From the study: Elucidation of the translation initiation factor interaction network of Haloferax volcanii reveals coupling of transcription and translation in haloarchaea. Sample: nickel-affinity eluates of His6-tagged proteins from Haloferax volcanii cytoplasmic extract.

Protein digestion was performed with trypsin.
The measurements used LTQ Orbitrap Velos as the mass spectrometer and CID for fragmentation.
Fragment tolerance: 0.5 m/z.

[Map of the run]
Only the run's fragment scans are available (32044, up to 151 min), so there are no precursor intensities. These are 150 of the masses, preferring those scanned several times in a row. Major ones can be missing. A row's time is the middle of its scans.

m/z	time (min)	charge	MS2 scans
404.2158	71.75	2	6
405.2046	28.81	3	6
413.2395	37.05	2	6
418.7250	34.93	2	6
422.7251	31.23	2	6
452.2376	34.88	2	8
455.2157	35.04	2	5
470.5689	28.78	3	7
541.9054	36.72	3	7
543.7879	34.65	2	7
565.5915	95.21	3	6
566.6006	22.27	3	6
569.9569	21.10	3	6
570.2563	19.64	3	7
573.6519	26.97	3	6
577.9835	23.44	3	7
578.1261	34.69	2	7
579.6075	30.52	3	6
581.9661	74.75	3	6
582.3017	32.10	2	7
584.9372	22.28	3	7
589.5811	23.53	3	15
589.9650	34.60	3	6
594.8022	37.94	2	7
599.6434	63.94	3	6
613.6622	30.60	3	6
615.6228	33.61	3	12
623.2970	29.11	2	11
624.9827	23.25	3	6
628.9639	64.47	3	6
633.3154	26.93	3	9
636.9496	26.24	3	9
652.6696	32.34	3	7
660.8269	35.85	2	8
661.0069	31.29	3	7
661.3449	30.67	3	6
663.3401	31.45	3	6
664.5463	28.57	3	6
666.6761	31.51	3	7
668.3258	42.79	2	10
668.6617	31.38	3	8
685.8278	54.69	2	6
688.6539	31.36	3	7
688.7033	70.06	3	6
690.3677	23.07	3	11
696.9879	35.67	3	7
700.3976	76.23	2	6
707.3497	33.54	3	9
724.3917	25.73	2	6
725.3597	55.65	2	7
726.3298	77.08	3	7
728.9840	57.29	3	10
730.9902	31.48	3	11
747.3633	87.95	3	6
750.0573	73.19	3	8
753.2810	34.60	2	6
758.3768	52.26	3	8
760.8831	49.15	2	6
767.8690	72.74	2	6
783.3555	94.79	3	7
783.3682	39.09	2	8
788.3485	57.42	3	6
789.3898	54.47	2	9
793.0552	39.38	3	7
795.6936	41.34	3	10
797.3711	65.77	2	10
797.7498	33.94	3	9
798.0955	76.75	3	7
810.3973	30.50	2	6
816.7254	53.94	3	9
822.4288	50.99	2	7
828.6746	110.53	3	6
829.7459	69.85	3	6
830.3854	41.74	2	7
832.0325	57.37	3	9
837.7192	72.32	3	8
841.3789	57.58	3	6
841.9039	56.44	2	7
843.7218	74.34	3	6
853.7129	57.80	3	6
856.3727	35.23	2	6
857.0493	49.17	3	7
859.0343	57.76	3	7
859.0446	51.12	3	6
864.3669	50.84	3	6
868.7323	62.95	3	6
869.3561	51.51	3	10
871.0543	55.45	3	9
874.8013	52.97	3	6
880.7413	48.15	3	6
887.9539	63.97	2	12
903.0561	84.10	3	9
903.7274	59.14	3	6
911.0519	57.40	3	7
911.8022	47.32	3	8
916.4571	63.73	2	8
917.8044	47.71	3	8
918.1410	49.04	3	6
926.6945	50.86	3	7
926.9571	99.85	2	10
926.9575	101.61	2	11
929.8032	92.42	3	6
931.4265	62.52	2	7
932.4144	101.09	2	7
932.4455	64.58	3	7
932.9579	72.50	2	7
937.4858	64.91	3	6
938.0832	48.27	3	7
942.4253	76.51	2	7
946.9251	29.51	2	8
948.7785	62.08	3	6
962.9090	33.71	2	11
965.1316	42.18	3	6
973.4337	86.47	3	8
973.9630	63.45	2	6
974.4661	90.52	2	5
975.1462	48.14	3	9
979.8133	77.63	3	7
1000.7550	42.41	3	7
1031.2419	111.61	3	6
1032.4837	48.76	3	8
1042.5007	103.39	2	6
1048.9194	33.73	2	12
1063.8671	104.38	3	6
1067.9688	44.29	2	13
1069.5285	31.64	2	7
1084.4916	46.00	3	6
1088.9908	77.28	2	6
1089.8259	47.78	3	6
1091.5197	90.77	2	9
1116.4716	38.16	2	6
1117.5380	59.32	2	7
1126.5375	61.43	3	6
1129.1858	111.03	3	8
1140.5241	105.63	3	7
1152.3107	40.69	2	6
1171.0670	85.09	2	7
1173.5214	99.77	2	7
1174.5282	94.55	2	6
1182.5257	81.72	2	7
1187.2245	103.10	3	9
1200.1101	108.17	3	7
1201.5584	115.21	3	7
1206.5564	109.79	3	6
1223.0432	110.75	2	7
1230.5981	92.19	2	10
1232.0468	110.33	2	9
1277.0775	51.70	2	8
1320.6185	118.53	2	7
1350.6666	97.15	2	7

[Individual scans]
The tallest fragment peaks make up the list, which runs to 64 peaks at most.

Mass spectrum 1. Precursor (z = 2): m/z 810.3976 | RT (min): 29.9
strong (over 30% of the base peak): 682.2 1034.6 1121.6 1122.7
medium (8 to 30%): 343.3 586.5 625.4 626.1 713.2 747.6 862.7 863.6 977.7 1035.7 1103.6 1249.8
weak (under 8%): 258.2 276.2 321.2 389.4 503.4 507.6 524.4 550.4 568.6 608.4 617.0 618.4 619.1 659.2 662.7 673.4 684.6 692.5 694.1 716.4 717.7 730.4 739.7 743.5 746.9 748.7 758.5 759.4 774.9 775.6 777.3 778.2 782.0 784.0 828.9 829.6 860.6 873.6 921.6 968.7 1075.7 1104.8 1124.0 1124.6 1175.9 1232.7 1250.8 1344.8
Peptide matches: {"AADIKSGDDETQLTR": "almost certain, 99%"}
Annotated peaks: 276.2 is y2+ | 343.3 is a4+ | 389.4 is y3+ | 568.6 is b6-H2O+ | 586.5 is b6+ | 618.4 is y5+ | 625.4 is b7-H2O+ or y11++ | 682.2 is y12++ | 739.7 is y13++ | 747.6 is y6+ | 748.7 is y6+ isotope | 758.5 is b8+ | 862.7 is y7+ | 863.6 is y7+ isotope | 873.6 is b9+ | 977.7 is y8+ | 1034.6 is y9+ | 1035.7 is y9+ isotope | 1103.6 is b11+ | 1104.8 is b11+ isotope | 1121.6 is y10+ | 1122.7 is y10+ isotope | 1232.7 is y11-NH3+ | 1249.8 is y11+ | 1250.8 is y11+ isotope

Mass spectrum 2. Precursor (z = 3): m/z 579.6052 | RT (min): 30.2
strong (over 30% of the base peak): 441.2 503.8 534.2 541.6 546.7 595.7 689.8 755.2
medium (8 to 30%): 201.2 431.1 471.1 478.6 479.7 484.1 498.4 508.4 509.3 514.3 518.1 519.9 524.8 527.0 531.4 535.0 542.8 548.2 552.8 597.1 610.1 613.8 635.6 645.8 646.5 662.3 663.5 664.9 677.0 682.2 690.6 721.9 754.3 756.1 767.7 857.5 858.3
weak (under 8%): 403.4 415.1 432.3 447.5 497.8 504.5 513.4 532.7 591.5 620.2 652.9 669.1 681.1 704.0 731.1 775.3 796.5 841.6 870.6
Peptide matches: {"DLMSTHGDTGRQYAGK": "almost certain, 99%"}
Annotated peaks: 201.2 is a2+ | 441.2 is y8++ | 479.7 is b9++ | 498.4 is y9++ | 503.8 is y14+++ | 508.4 is b10++ | 527.0 is y10++ | 541.6 is y15+++ | 548.2 is b5+ | 595.7 is y11++ | 645.8 is y12++ | 689.8 is y13++ | 755.2 is y14++ | 767.7 is b14++ | 857.5 is b8+

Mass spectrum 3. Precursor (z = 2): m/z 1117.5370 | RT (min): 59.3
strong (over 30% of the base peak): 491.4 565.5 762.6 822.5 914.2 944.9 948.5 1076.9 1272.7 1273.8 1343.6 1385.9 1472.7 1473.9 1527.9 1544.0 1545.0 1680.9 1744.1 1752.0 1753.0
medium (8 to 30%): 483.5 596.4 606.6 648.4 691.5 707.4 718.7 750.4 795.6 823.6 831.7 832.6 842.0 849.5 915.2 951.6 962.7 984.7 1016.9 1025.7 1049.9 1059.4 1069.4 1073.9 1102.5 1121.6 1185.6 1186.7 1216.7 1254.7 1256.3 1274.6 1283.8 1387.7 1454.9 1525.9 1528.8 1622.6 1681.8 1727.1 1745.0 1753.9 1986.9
Peptide matches: {"LAAQVAHASLSAYEDTDSQTR": "almost certain, 99%"}
Annotated peaks: 483.5 is b5+ | 491.4 is y4+ | 606.6 is y5+ | 691.5 is b7+ | 707.4 is y6+ | 762.6 is b8+ | 822.5 is y7+ | 823.6 is y7+ isotope | 832.6 is b9-NH3+ | 849.5 is b9+ | 951.6 is y8+ | 962.7 is b10+ | 1025.7 is y19++ | 1185.6 is y10+ | 1186.7 is y10+ isotope | 1254.7 is y11-H2O+ | 1272.7 is y11+ | 1273.8 is y11+ isotope | 1283.8 is b13+ | 1385.9 is y12+ | 1472.7 is y13+ | 1473.9 is y13+ isotope | 1525.9 is y14-H2O+ | 1527.9 is b15+ | 1528.8 is b15+ isotope | 1544.0 is y14+ | 1545.0 is y14+ isotope | 1680.9 is y15+ | 1681.8 is y15+ isotope | 1744.1 is b17+ | 1745.0 is b17+ isotope | 1752.0 is y16+

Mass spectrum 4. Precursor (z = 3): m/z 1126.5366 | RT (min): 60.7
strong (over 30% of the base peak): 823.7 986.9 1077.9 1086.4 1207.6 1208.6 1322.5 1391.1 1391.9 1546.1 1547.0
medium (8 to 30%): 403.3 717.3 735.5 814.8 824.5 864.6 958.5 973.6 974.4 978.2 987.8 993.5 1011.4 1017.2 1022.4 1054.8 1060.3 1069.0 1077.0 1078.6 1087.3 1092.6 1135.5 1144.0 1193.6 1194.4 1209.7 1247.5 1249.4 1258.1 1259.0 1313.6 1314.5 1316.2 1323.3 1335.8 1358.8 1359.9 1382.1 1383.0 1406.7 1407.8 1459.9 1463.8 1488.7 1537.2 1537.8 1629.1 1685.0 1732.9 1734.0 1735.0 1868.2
Peptide matches: {"TVEMHHEEVDQAGPGDNVGFNVRGVGKDDIR": "highly likely, 90%"}
Annotated peaks: 403.3 is y3+ | 735.5 is b6+ | 823.7 is y15++ | 958.5 is y18++ | 973.6 is b18++ | 986.9 is y19++ | 993.5 is b8+ | 1017.2 is y28+++ | 1022.4 is y20++ | 1086.4 is y21++ | 1092.6 is b9+ | 1144.0 is y22++ | 1193.6 is y23++ | 1207.6 is b10+ | 1208.6 is b10+ isotope | 1258.1 is y24++ | 1322.5 is y25++ | 1335.8 is b11+ | 1358.8 is y12-NH3+ | 1359.9 is y12-NH3+ isotope | 1391.1 is y26++ | 1406.7 is b12+ | 1407.8 is b12+ isotope | 1463.8 is b13+ | 1488.7 is b28++ | 1546.1 is b29++ | 1732.9 is b16+ | 1734.0 is b16+ isotope

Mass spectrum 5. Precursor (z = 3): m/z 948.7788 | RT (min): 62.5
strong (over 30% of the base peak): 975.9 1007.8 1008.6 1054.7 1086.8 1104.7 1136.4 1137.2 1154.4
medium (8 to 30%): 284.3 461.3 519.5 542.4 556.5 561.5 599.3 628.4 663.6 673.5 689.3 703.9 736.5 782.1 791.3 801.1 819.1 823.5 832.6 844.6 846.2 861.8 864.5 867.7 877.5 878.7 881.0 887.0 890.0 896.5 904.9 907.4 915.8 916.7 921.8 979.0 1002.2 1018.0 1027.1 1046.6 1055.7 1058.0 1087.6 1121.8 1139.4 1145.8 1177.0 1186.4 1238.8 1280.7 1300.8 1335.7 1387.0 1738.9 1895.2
Peptide matches: {"LMTEVVGTGTKSAEDM[+15.9949]TREQASEAMR": "more likely than not, 70%", "LMTEVVGTGTKSAEDMTREQASEAM[+15.9949]R": "less likely, 15%"}
Annotated peaks for the leading candidate: 461.3 is y8++ | 663.6 is y11++ | 673.5 is b6+ | 823.5 is b23+++ | 864.5 is y15++ | 867.7 is y24+++ | 979.0 is y17++ | 1007.8 is y18++ | 1018.0 is b19-H2O++ | 1027.1 is b19++ | 1058.0 is y19++ | 1086.8 is y20++ | 1136.4 is y21++ | 1300.8 is y24++ | 1335.7 is b25++

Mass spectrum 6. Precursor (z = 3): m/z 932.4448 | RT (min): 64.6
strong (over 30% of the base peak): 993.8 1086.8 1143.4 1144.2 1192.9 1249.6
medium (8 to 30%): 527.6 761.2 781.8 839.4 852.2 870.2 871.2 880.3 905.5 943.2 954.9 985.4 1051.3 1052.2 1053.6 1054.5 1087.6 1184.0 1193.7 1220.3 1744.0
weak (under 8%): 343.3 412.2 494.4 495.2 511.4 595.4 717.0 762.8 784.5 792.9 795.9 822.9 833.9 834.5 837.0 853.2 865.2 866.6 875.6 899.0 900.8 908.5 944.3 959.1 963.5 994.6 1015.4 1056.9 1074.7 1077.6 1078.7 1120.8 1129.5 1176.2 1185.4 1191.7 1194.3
Peptide matches: {"VAQIVLADATHDETYDGSYQGERTR": "highly likely, 90%"}
Annotated peaks: 412.2 is b4+ | 494.4 is b5-NH3+ | 511.4 is b5+ | 527.6 is y9++ | 717.0 is y12++ | 781.8 is y13++ | 900.8 is b17++ | 993.8 is y17++ | 1051.3 is y18++ | 1053.6 is y9+ | 1077.6 is y19-H2O++ | 1086.8 is y19++ | 1143.4 is y20++ | 1184.0 is y21-NH3++ or y21-H2O++ | 1192.9 is y21++ | 1249.6 is y22++

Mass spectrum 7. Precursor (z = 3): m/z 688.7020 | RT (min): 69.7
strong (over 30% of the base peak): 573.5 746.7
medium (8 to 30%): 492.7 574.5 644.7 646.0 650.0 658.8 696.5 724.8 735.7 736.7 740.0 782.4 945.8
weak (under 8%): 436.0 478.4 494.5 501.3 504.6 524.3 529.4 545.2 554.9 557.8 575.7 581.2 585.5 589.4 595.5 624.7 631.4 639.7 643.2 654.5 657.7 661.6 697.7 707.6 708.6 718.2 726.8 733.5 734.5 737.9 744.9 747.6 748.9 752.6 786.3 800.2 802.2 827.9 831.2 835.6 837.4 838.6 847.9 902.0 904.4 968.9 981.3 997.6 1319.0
Peptide matches: {"TRLSDAREALLAAATPHDR": "almost certain, 98%"}
Annotated peaks: 524.3 is y4+ | 573.5 is b5+ | 574.5 is b5+ isotope | 644.7 is b6+ | 696.5 is y6+ | 746.7 is y14++ | 838.6 is y8+ | 945.8 is b18++

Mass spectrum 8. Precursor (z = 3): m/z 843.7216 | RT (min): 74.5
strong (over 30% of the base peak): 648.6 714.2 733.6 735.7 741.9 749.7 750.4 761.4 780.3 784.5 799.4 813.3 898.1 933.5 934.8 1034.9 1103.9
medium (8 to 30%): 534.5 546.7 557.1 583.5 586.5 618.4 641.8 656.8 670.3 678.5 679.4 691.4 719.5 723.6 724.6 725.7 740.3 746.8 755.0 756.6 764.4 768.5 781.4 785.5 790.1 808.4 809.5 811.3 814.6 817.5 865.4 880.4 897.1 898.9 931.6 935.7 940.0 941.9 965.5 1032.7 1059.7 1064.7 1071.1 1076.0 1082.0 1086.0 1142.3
Peptide matches: {"TVDQDHEDDHYAAVVVSPAFEGK": "highly likely, 90%"}
Annotated peaks: 534.5 is y5-NH3+ | 648.6 is y6+ | 678.5 is b11++ or b6-H2O+ | 679.4 is b6-NH3+ | 714.2 is b12++ | 735.7 is y7+ | 749.7 is b13++ | 898.1 is b16++ | 933.5 is y9+ | 941.9 is b17++ | 1032.7 is y10+ | 1103.9 is y11+

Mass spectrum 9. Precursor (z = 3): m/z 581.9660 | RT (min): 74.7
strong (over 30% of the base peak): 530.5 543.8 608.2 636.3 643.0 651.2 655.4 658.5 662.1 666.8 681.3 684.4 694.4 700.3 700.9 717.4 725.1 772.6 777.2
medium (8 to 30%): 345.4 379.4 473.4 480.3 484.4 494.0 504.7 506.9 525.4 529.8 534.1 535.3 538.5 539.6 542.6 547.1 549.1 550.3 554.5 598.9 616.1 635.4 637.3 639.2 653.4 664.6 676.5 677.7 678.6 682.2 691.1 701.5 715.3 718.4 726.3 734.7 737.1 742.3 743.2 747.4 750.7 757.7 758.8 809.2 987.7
Peptide matches: {"MYEHDVIVVGAGGAGLR": "almost certain, 99%"}
Annotated peaks: 345.4 is y3+ | 379.4 is y9++ | 473.4 is y5+ | 530.5 is y6+ | 543.8 is b9++ | 608.2 is b11++ | 636.3 is b12++ | 658.5 is y8+ | 700.3 is b14++

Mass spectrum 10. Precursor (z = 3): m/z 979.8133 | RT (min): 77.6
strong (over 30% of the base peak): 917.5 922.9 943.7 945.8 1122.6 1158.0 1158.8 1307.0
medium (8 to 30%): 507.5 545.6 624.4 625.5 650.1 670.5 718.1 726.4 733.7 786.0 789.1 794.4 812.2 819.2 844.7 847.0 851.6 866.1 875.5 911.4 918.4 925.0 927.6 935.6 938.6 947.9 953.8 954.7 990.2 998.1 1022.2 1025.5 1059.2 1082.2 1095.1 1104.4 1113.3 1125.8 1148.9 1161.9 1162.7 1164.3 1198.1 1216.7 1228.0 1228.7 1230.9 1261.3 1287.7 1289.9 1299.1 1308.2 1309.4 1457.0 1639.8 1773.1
Peptide matches: {"TSHGQLAGSGEGYGAEHAFHVALDKLER": "highly likely, 90%"}
Annotated peaks: 545.6 is y4+ | 624.4 is b6+ | 625.5 is b6+ isotope | 650.1 is y11++ | 844.7 is y7+ | 847.0 is y15++ or b18-H2O++ | 917.5 is y26+++ | 943.7 is y8+ | 998.1 is b20++ | 1025.5 is b11+ | 1158.0 is y22++ | 1228.0 is y10+ | 1228.7 is b13-NH3+ | 1261.3 is b25++ | 1299.1 is y11+ | 1307.0 is y25++ | 1639.8 is b17+

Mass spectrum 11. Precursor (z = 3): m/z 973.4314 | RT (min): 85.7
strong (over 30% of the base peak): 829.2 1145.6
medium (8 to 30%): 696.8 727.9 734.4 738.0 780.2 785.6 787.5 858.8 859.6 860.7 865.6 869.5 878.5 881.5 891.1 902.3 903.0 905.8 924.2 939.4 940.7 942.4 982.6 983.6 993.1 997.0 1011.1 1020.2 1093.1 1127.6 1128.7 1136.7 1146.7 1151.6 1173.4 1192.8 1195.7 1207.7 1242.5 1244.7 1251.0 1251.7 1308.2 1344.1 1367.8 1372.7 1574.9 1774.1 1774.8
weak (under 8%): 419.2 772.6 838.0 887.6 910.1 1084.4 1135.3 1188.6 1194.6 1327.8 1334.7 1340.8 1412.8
Peptide matches: {"SVDDAEAEAIRDSDVTVYTM[+15.9949]SDIDER": "almost certain, 99%"}
Annotated peaks: 419.2 is y3+ | 734.4 is y6+ | 738.0 is b14++ | 787.5 is b15++ | 838.0 is b16++ | 878.5 is b17-H2O++ | 881.5 is y7+ or y15++ | 887.6 is b17++ | 982.6 is y8+ | 983.6 is b10-H2O+ | 1093.1 is b20++ | 1127.6 is b21-H2O++ or y9-H2O+ | 1136.7 is b21++ | 1145.6 is y9+ | 1146.7 is y9+ isotope | 1151.6 is y20++ | 1244.7 is y10+ | 1251.0 is b23++ | 1251.7 is y22++ | 1308.2 is b24++ | 1327.8 is y11-H2O+ | 1372.7 is b25++ | 1774.1 is b17+

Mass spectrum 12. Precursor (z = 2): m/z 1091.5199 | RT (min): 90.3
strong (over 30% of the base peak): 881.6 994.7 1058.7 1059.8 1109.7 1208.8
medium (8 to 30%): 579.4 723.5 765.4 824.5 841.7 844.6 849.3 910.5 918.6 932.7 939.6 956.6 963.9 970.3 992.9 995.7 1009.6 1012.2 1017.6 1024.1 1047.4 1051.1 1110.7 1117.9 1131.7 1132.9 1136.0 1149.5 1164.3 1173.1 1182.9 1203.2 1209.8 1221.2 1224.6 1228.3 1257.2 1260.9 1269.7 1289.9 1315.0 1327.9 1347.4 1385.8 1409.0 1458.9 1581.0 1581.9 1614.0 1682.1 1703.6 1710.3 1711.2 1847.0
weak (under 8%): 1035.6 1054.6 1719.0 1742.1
Peptide matches: {"M[+15.9949]PVEEGDTVVDLGTGSGYALR": "almost certain, 99%"}
Annotated peaks: 579.4 is y5+ | 723.5 is y7+ | 824.5 is y8+ | 881.6 is y9+ | 956.6 is b9-H2O+ | 994.7 is y10+ | 995.7 is y10+ isotope | 1109.7 is y11+ | 1110.7 is y11+ isotope | 1208.8 is y12+ | 1209.8 is y12+ isotope | 1409.0 is y14+ | 1581.0 is y16+ | 1581.9 is y16+ isotope

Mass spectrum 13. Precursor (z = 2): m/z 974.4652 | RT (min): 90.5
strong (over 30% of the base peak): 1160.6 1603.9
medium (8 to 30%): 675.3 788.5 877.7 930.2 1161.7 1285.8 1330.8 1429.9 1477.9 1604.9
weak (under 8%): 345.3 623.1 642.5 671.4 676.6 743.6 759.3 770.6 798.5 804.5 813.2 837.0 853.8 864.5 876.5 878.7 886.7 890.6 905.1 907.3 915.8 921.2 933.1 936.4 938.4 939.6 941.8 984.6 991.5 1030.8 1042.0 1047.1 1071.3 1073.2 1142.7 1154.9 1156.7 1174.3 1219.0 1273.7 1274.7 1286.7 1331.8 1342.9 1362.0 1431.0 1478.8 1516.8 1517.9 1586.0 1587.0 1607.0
Peptide matches: {"IEVEFGLPRDEGSSSPASA": "almost certain, 99%"}
Annotated peaks: 345.3 is y4+ | 675.3 is b6+ | 770.6 is b7-H2O+ | 788.5 is b7+ | 877.7 is b17-H2O++ | 930.2 is b18++ | 1142.7 is y12-H2O+ | 1156.7 is b10+ | 1160.6 is y12+ | 1161.7 is y12+ isotope | 1273.7 is y13+ | 1274.7 is y13+ isotope | 1285.8 is b11+ | 1286.7 is b11+ isotope | 1330.8 is y14+ | 1331.8 is y14+ isotope | 1342.9 is b12+ | 1429.9 is b13+ | 1431.0 is b13+ isotope | 1477.9 is y15+ | 1478.8 is y15+ isotope | 1516.8 is b14+ | 1517.9 is b14+ isotope | 1586.0 is b15-H2O+ | 1603.9 is b15+ | 1604.9 is b15+ isotope

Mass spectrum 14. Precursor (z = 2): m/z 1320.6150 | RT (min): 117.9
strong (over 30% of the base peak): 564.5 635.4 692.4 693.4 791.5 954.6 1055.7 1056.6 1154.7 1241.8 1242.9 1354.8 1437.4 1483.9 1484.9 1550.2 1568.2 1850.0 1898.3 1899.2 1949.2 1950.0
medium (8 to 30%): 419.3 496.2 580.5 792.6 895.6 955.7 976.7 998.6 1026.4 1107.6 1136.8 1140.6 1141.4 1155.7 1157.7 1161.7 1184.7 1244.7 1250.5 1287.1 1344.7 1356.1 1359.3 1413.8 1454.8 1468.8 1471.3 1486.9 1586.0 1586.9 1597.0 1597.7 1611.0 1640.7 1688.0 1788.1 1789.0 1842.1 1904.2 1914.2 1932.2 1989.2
Peptide matches: {"AAEGDGEIGDEIELSVTYVGAPEYR": "almost certain, 99%"}
Annotated peaks: 564.5 is y4+ | 635.4 is y5+ | 692.4 is y6+ | 693.4 is y6+ isotope | 791.5 is y7+ | 792.6 is y7+ isotope | 954.6 is y8+ | 955.7 is y8+ isotope | 1026.4 is b11-H2O+ | 1055.7 is y9+ | 1056.6 is y9+ isotope | 1136.8 is y10-H2O+ | 1154.7 is y10+ | 1155.7 is y10+ isotope | 1157.7 is b12+ | 1241.8 is y11+ | 1354.8 is y12+ | 1468.8 is b15-H2O+ | 1483.9 is y13+ | 1484.9 is y13+ isotope | 1486.9 is b15+ | 1586.0 is b16+ | 1586.9 is b16+ isotope | 1597.0 is y14+ | 1850.0 is b18+ | 1898.3 is y17+ | 1949.2 is b19+ | 1950.0 is b19+ isotope

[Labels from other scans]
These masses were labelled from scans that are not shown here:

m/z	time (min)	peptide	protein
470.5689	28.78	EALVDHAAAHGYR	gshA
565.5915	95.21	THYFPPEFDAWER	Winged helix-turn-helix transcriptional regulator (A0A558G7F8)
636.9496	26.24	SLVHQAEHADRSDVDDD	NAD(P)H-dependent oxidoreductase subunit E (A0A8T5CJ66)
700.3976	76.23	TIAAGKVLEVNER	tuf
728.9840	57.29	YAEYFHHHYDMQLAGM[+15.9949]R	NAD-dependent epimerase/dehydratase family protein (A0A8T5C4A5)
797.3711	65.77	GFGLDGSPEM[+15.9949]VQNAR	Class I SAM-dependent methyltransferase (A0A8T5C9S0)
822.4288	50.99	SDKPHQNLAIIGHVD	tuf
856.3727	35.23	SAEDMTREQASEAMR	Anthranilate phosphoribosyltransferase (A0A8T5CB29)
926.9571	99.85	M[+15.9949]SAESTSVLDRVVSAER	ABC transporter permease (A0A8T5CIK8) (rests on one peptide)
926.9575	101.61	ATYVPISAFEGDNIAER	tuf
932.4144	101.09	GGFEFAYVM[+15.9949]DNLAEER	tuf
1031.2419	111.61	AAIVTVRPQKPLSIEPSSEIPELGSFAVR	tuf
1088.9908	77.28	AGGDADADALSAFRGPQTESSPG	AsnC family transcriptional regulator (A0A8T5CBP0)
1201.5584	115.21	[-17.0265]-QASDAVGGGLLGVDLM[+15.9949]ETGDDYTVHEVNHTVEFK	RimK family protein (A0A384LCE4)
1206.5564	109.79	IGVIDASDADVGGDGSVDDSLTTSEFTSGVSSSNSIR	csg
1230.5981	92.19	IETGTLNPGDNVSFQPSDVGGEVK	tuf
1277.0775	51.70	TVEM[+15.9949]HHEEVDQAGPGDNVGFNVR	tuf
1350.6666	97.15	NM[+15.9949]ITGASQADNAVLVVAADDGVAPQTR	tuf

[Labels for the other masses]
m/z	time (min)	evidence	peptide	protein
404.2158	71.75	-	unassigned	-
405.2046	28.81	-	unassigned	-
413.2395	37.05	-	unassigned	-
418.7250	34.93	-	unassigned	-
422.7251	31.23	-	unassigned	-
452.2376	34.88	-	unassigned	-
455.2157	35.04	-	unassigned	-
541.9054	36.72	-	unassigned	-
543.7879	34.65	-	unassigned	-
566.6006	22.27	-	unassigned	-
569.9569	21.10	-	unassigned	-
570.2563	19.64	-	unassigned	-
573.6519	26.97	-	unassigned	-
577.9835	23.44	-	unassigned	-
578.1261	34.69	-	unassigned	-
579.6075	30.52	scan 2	DLMSTHGDTGRQYAGK	Heme-binding protein (A0A8T5CGM3)
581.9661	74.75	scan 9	MYEHDVIVVGAGGAGLR	succinate dehydrogenase (A0A8T5CNG6)
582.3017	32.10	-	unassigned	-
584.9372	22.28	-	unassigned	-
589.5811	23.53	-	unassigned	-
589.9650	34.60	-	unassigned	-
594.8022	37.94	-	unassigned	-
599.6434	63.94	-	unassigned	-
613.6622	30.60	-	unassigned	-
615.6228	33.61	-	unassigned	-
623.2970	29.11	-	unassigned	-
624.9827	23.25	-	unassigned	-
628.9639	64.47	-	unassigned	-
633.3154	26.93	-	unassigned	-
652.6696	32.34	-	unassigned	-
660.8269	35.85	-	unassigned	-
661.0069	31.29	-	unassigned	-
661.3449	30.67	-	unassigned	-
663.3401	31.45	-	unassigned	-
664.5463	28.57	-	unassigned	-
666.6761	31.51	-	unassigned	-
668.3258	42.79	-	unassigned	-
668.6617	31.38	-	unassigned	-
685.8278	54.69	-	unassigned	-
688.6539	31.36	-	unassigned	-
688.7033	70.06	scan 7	TRLSDAREALLAAATPHDR	Molybdopterin molybdotransferase MoeA (A0A8T5C3K3)
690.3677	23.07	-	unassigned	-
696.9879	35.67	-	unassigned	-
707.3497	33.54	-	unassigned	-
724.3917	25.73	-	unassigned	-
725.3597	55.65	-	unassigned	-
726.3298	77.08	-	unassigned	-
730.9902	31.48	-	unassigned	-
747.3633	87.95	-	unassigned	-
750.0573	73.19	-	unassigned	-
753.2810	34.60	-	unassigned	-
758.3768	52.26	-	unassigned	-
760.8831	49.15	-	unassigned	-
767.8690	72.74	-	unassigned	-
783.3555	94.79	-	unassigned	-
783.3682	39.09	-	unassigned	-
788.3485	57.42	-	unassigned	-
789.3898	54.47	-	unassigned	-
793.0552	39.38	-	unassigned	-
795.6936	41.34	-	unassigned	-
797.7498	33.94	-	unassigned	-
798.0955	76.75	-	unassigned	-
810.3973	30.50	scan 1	AADIKSGDDETQLTR	argF
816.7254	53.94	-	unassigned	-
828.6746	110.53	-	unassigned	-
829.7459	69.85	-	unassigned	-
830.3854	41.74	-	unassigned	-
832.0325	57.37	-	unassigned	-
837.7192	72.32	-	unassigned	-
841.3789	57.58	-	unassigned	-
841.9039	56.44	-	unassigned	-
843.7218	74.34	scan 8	TVDQDHEDDHYAAVVVSPAFEGK	BolA family transcriptional regulator (A0A558GC38)
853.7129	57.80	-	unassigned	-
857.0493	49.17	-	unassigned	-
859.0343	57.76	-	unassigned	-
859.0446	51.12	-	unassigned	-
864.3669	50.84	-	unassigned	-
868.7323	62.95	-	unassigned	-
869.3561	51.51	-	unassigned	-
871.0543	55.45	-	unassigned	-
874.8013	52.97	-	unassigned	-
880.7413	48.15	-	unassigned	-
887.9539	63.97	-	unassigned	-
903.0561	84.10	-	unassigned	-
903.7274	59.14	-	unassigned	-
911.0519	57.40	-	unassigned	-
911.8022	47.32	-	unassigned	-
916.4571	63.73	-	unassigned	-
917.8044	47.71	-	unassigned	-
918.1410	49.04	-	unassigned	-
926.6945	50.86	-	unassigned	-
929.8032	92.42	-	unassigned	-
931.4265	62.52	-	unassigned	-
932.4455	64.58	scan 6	VAQIVLADATHDETYDGSYQGERTR	Deoxyuridine 5'-triphosphate nucleotidohydrolase (A0A558GEB3)
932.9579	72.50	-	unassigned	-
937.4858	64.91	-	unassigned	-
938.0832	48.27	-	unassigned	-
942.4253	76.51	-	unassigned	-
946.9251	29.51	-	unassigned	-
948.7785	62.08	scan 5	LMTEVVGTGTKSAEDM[+15.9949]TREQASEAMR (site uncertain)	Anthranilate phosphoribosyltransferase (A0A8T5CB29)
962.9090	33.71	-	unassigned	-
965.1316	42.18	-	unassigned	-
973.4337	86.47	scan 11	SVDDAEAEAIRDSDVTVYTM[+15.9949]SDIDER	rocF
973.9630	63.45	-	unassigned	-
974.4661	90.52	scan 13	IEVEFGLPRDEGSSSPASA	Transcriptional regulator (A0A558FYM5)
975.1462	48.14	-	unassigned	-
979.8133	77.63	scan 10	TSHGQLAGSGEGYGAEHAFHVALDKLER	CBS domain-containing protein (A0A558GDP7)
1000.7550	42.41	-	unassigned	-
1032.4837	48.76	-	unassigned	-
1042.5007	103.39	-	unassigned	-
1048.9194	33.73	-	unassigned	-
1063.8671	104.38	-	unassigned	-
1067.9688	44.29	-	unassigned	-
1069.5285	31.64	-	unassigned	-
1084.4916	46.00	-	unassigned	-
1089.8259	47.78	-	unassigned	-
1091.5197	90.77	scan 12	M[+15.9949]PVEEGDTVVDLGTGSGYALR	Class I SAM-dependent methyltransferase (A0A8T5C9S0)
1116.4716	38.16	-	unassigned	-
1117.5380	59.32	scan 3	LAAQVAHASLSAYEDTDSQTR	pth
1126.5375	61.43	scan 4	TVEMHHEEVDQAGPGDNVGFNVRGVGKDDIR	tuf
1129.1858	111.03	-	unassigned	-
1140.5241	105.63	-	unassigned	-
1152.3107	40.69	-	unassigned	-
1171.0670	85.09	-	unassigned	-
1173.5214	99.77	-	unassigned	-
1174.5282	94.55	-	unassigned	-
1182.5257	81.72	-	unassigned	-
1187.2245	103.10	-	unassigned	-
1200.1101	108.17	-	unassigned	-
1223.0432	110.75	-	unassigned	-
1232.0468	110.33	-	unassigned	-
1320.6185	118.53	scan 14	AAEGDGEIGDEIELSVTYVGAPEYR	eif2a

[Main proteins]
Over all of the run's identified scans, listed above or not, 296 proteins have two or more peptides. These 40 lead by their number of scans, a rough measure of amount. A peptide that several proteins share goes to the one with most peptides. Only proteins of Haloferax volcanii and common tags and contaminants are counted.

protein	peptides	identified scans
Elongation factor 1-alpha (tuf, A0A6C0USX6)	149	723
ATP-binding protein (JK351_12610, A0A8T5CEP5)	62	189
CBS domain-containing protein (FQA18_03875, A0A558GDP7)	41	150
Heme-binding protein (JK351_12795, A0A8T5CGM3)	30	106
Elongation factor 2 (fusA, A0A558GC71)	37	85
DNA gyrase subunit B (gyrB, D4GZ01)	30	85
succinate dehydrogenase (JK351_05205, A0A8T5CNG6)	20	77
HTH domain protein (HVO_C0081, D4H0G1)	20	74
RimK family protein (C498_18463, A0A384LCE4)	17	73
Rrf2 family transcriptional regulator (JK351_09405, A0A8T5CXZ1)	21	64
AbrB/MazE/SpoVT family DNA-binding domain-containing protein (FQA18_03420, A0A558GDY4)	23	63
Aspartate carbamoyltransferase (pyrB, A0A558G866)	25	62
Class I SAM-dependent methyltransferase (JK351_06460, A0A8T5C9S0)	10	61
Translation initiation factor 2 subunit alpha (eif2a, A0A558G7Y3)	17	60
Arginase (rocF, D4GZ04)	21	59
Alanine dehydrogenase (ala, A0A6C0UNH3)	10	56
Methylmalonyl Co-A mutase-associated GTPase MeaB (meaB, A0A558G8S4)	25	55
Small ribosomal subunit protein uS4 (rps4, A0A558G966)	19	55
Lrp/AsnC family transcriptional regulator (JK351_17830, A0A8T5C575)	18	54
Anthranilate phosphoribosyltransferase (JK351_08275, A0A8T5CB29)	17	54
Aldo/keto reductase (JK351_04475, A0A8T5CLV1)	19	53
NAD(P)H-dependent oxidoreductase subunit E (JK351_03005, A0A8T5CJ66)	21	49
Cobalt-precorrin 5A hydrolase (cbiG, A0A8T5CAB2)	19	47
ArNOG04375 family protein (HVO_0421, D4GRW2)	20	46
Aldo/keto reductase (JK351_10530, A0A8T5CQN5)	17	45
Aldo/keto reductase (JK351_10280, A0A8T5C2H6)	16	45
NAD-dependent epimerase/dehydratase family protein (JK351_11940, A0A8T5C4A5)	15	45
Probable translation initiation factor IF-2 (infB, A0A8T5C3N7)	26	44
Transcriptional regulator (FQA18_17945, A0A558FYM5)	18	43
Methyltransferase domain-containing protein (JK351_01380, A0A8T5C6P6)	17	42
S1 RNA-binding domain-containing protein (JK352_11595, A0A8T5CZ79)	23	40
HD domain-containing protein (FQA18_16335, A0A558G785)	11	37
Ribose 1,5-bisphosphate isomerase (HVO_0966, D4GV73)	22	36
Succinylglutamate desuccinylase/aspartoacylase family protein (JK351_07205, A0A8T5CKY7)	12	36
Cobyrinate a,c-diamide synthase (cbiA, A0A384L560)	17	35
DNA repair and recombination protein RadB (radB, D4GWN1)	16	35
Ornithine carbamoyltransferase (argF, A0A8T5C211)	9	34
Molybdopterin molybdotransferase MoeA (JK351_15670, A0A8T5C3K3)	16	31
Helix-turn-helix domain-containing protein (JK351_18535, A0A8T5C8S0)	9	31
Molybdenum cofactor biosynthesis protein (JK351_04385, A0A8T5CVB5)	10	29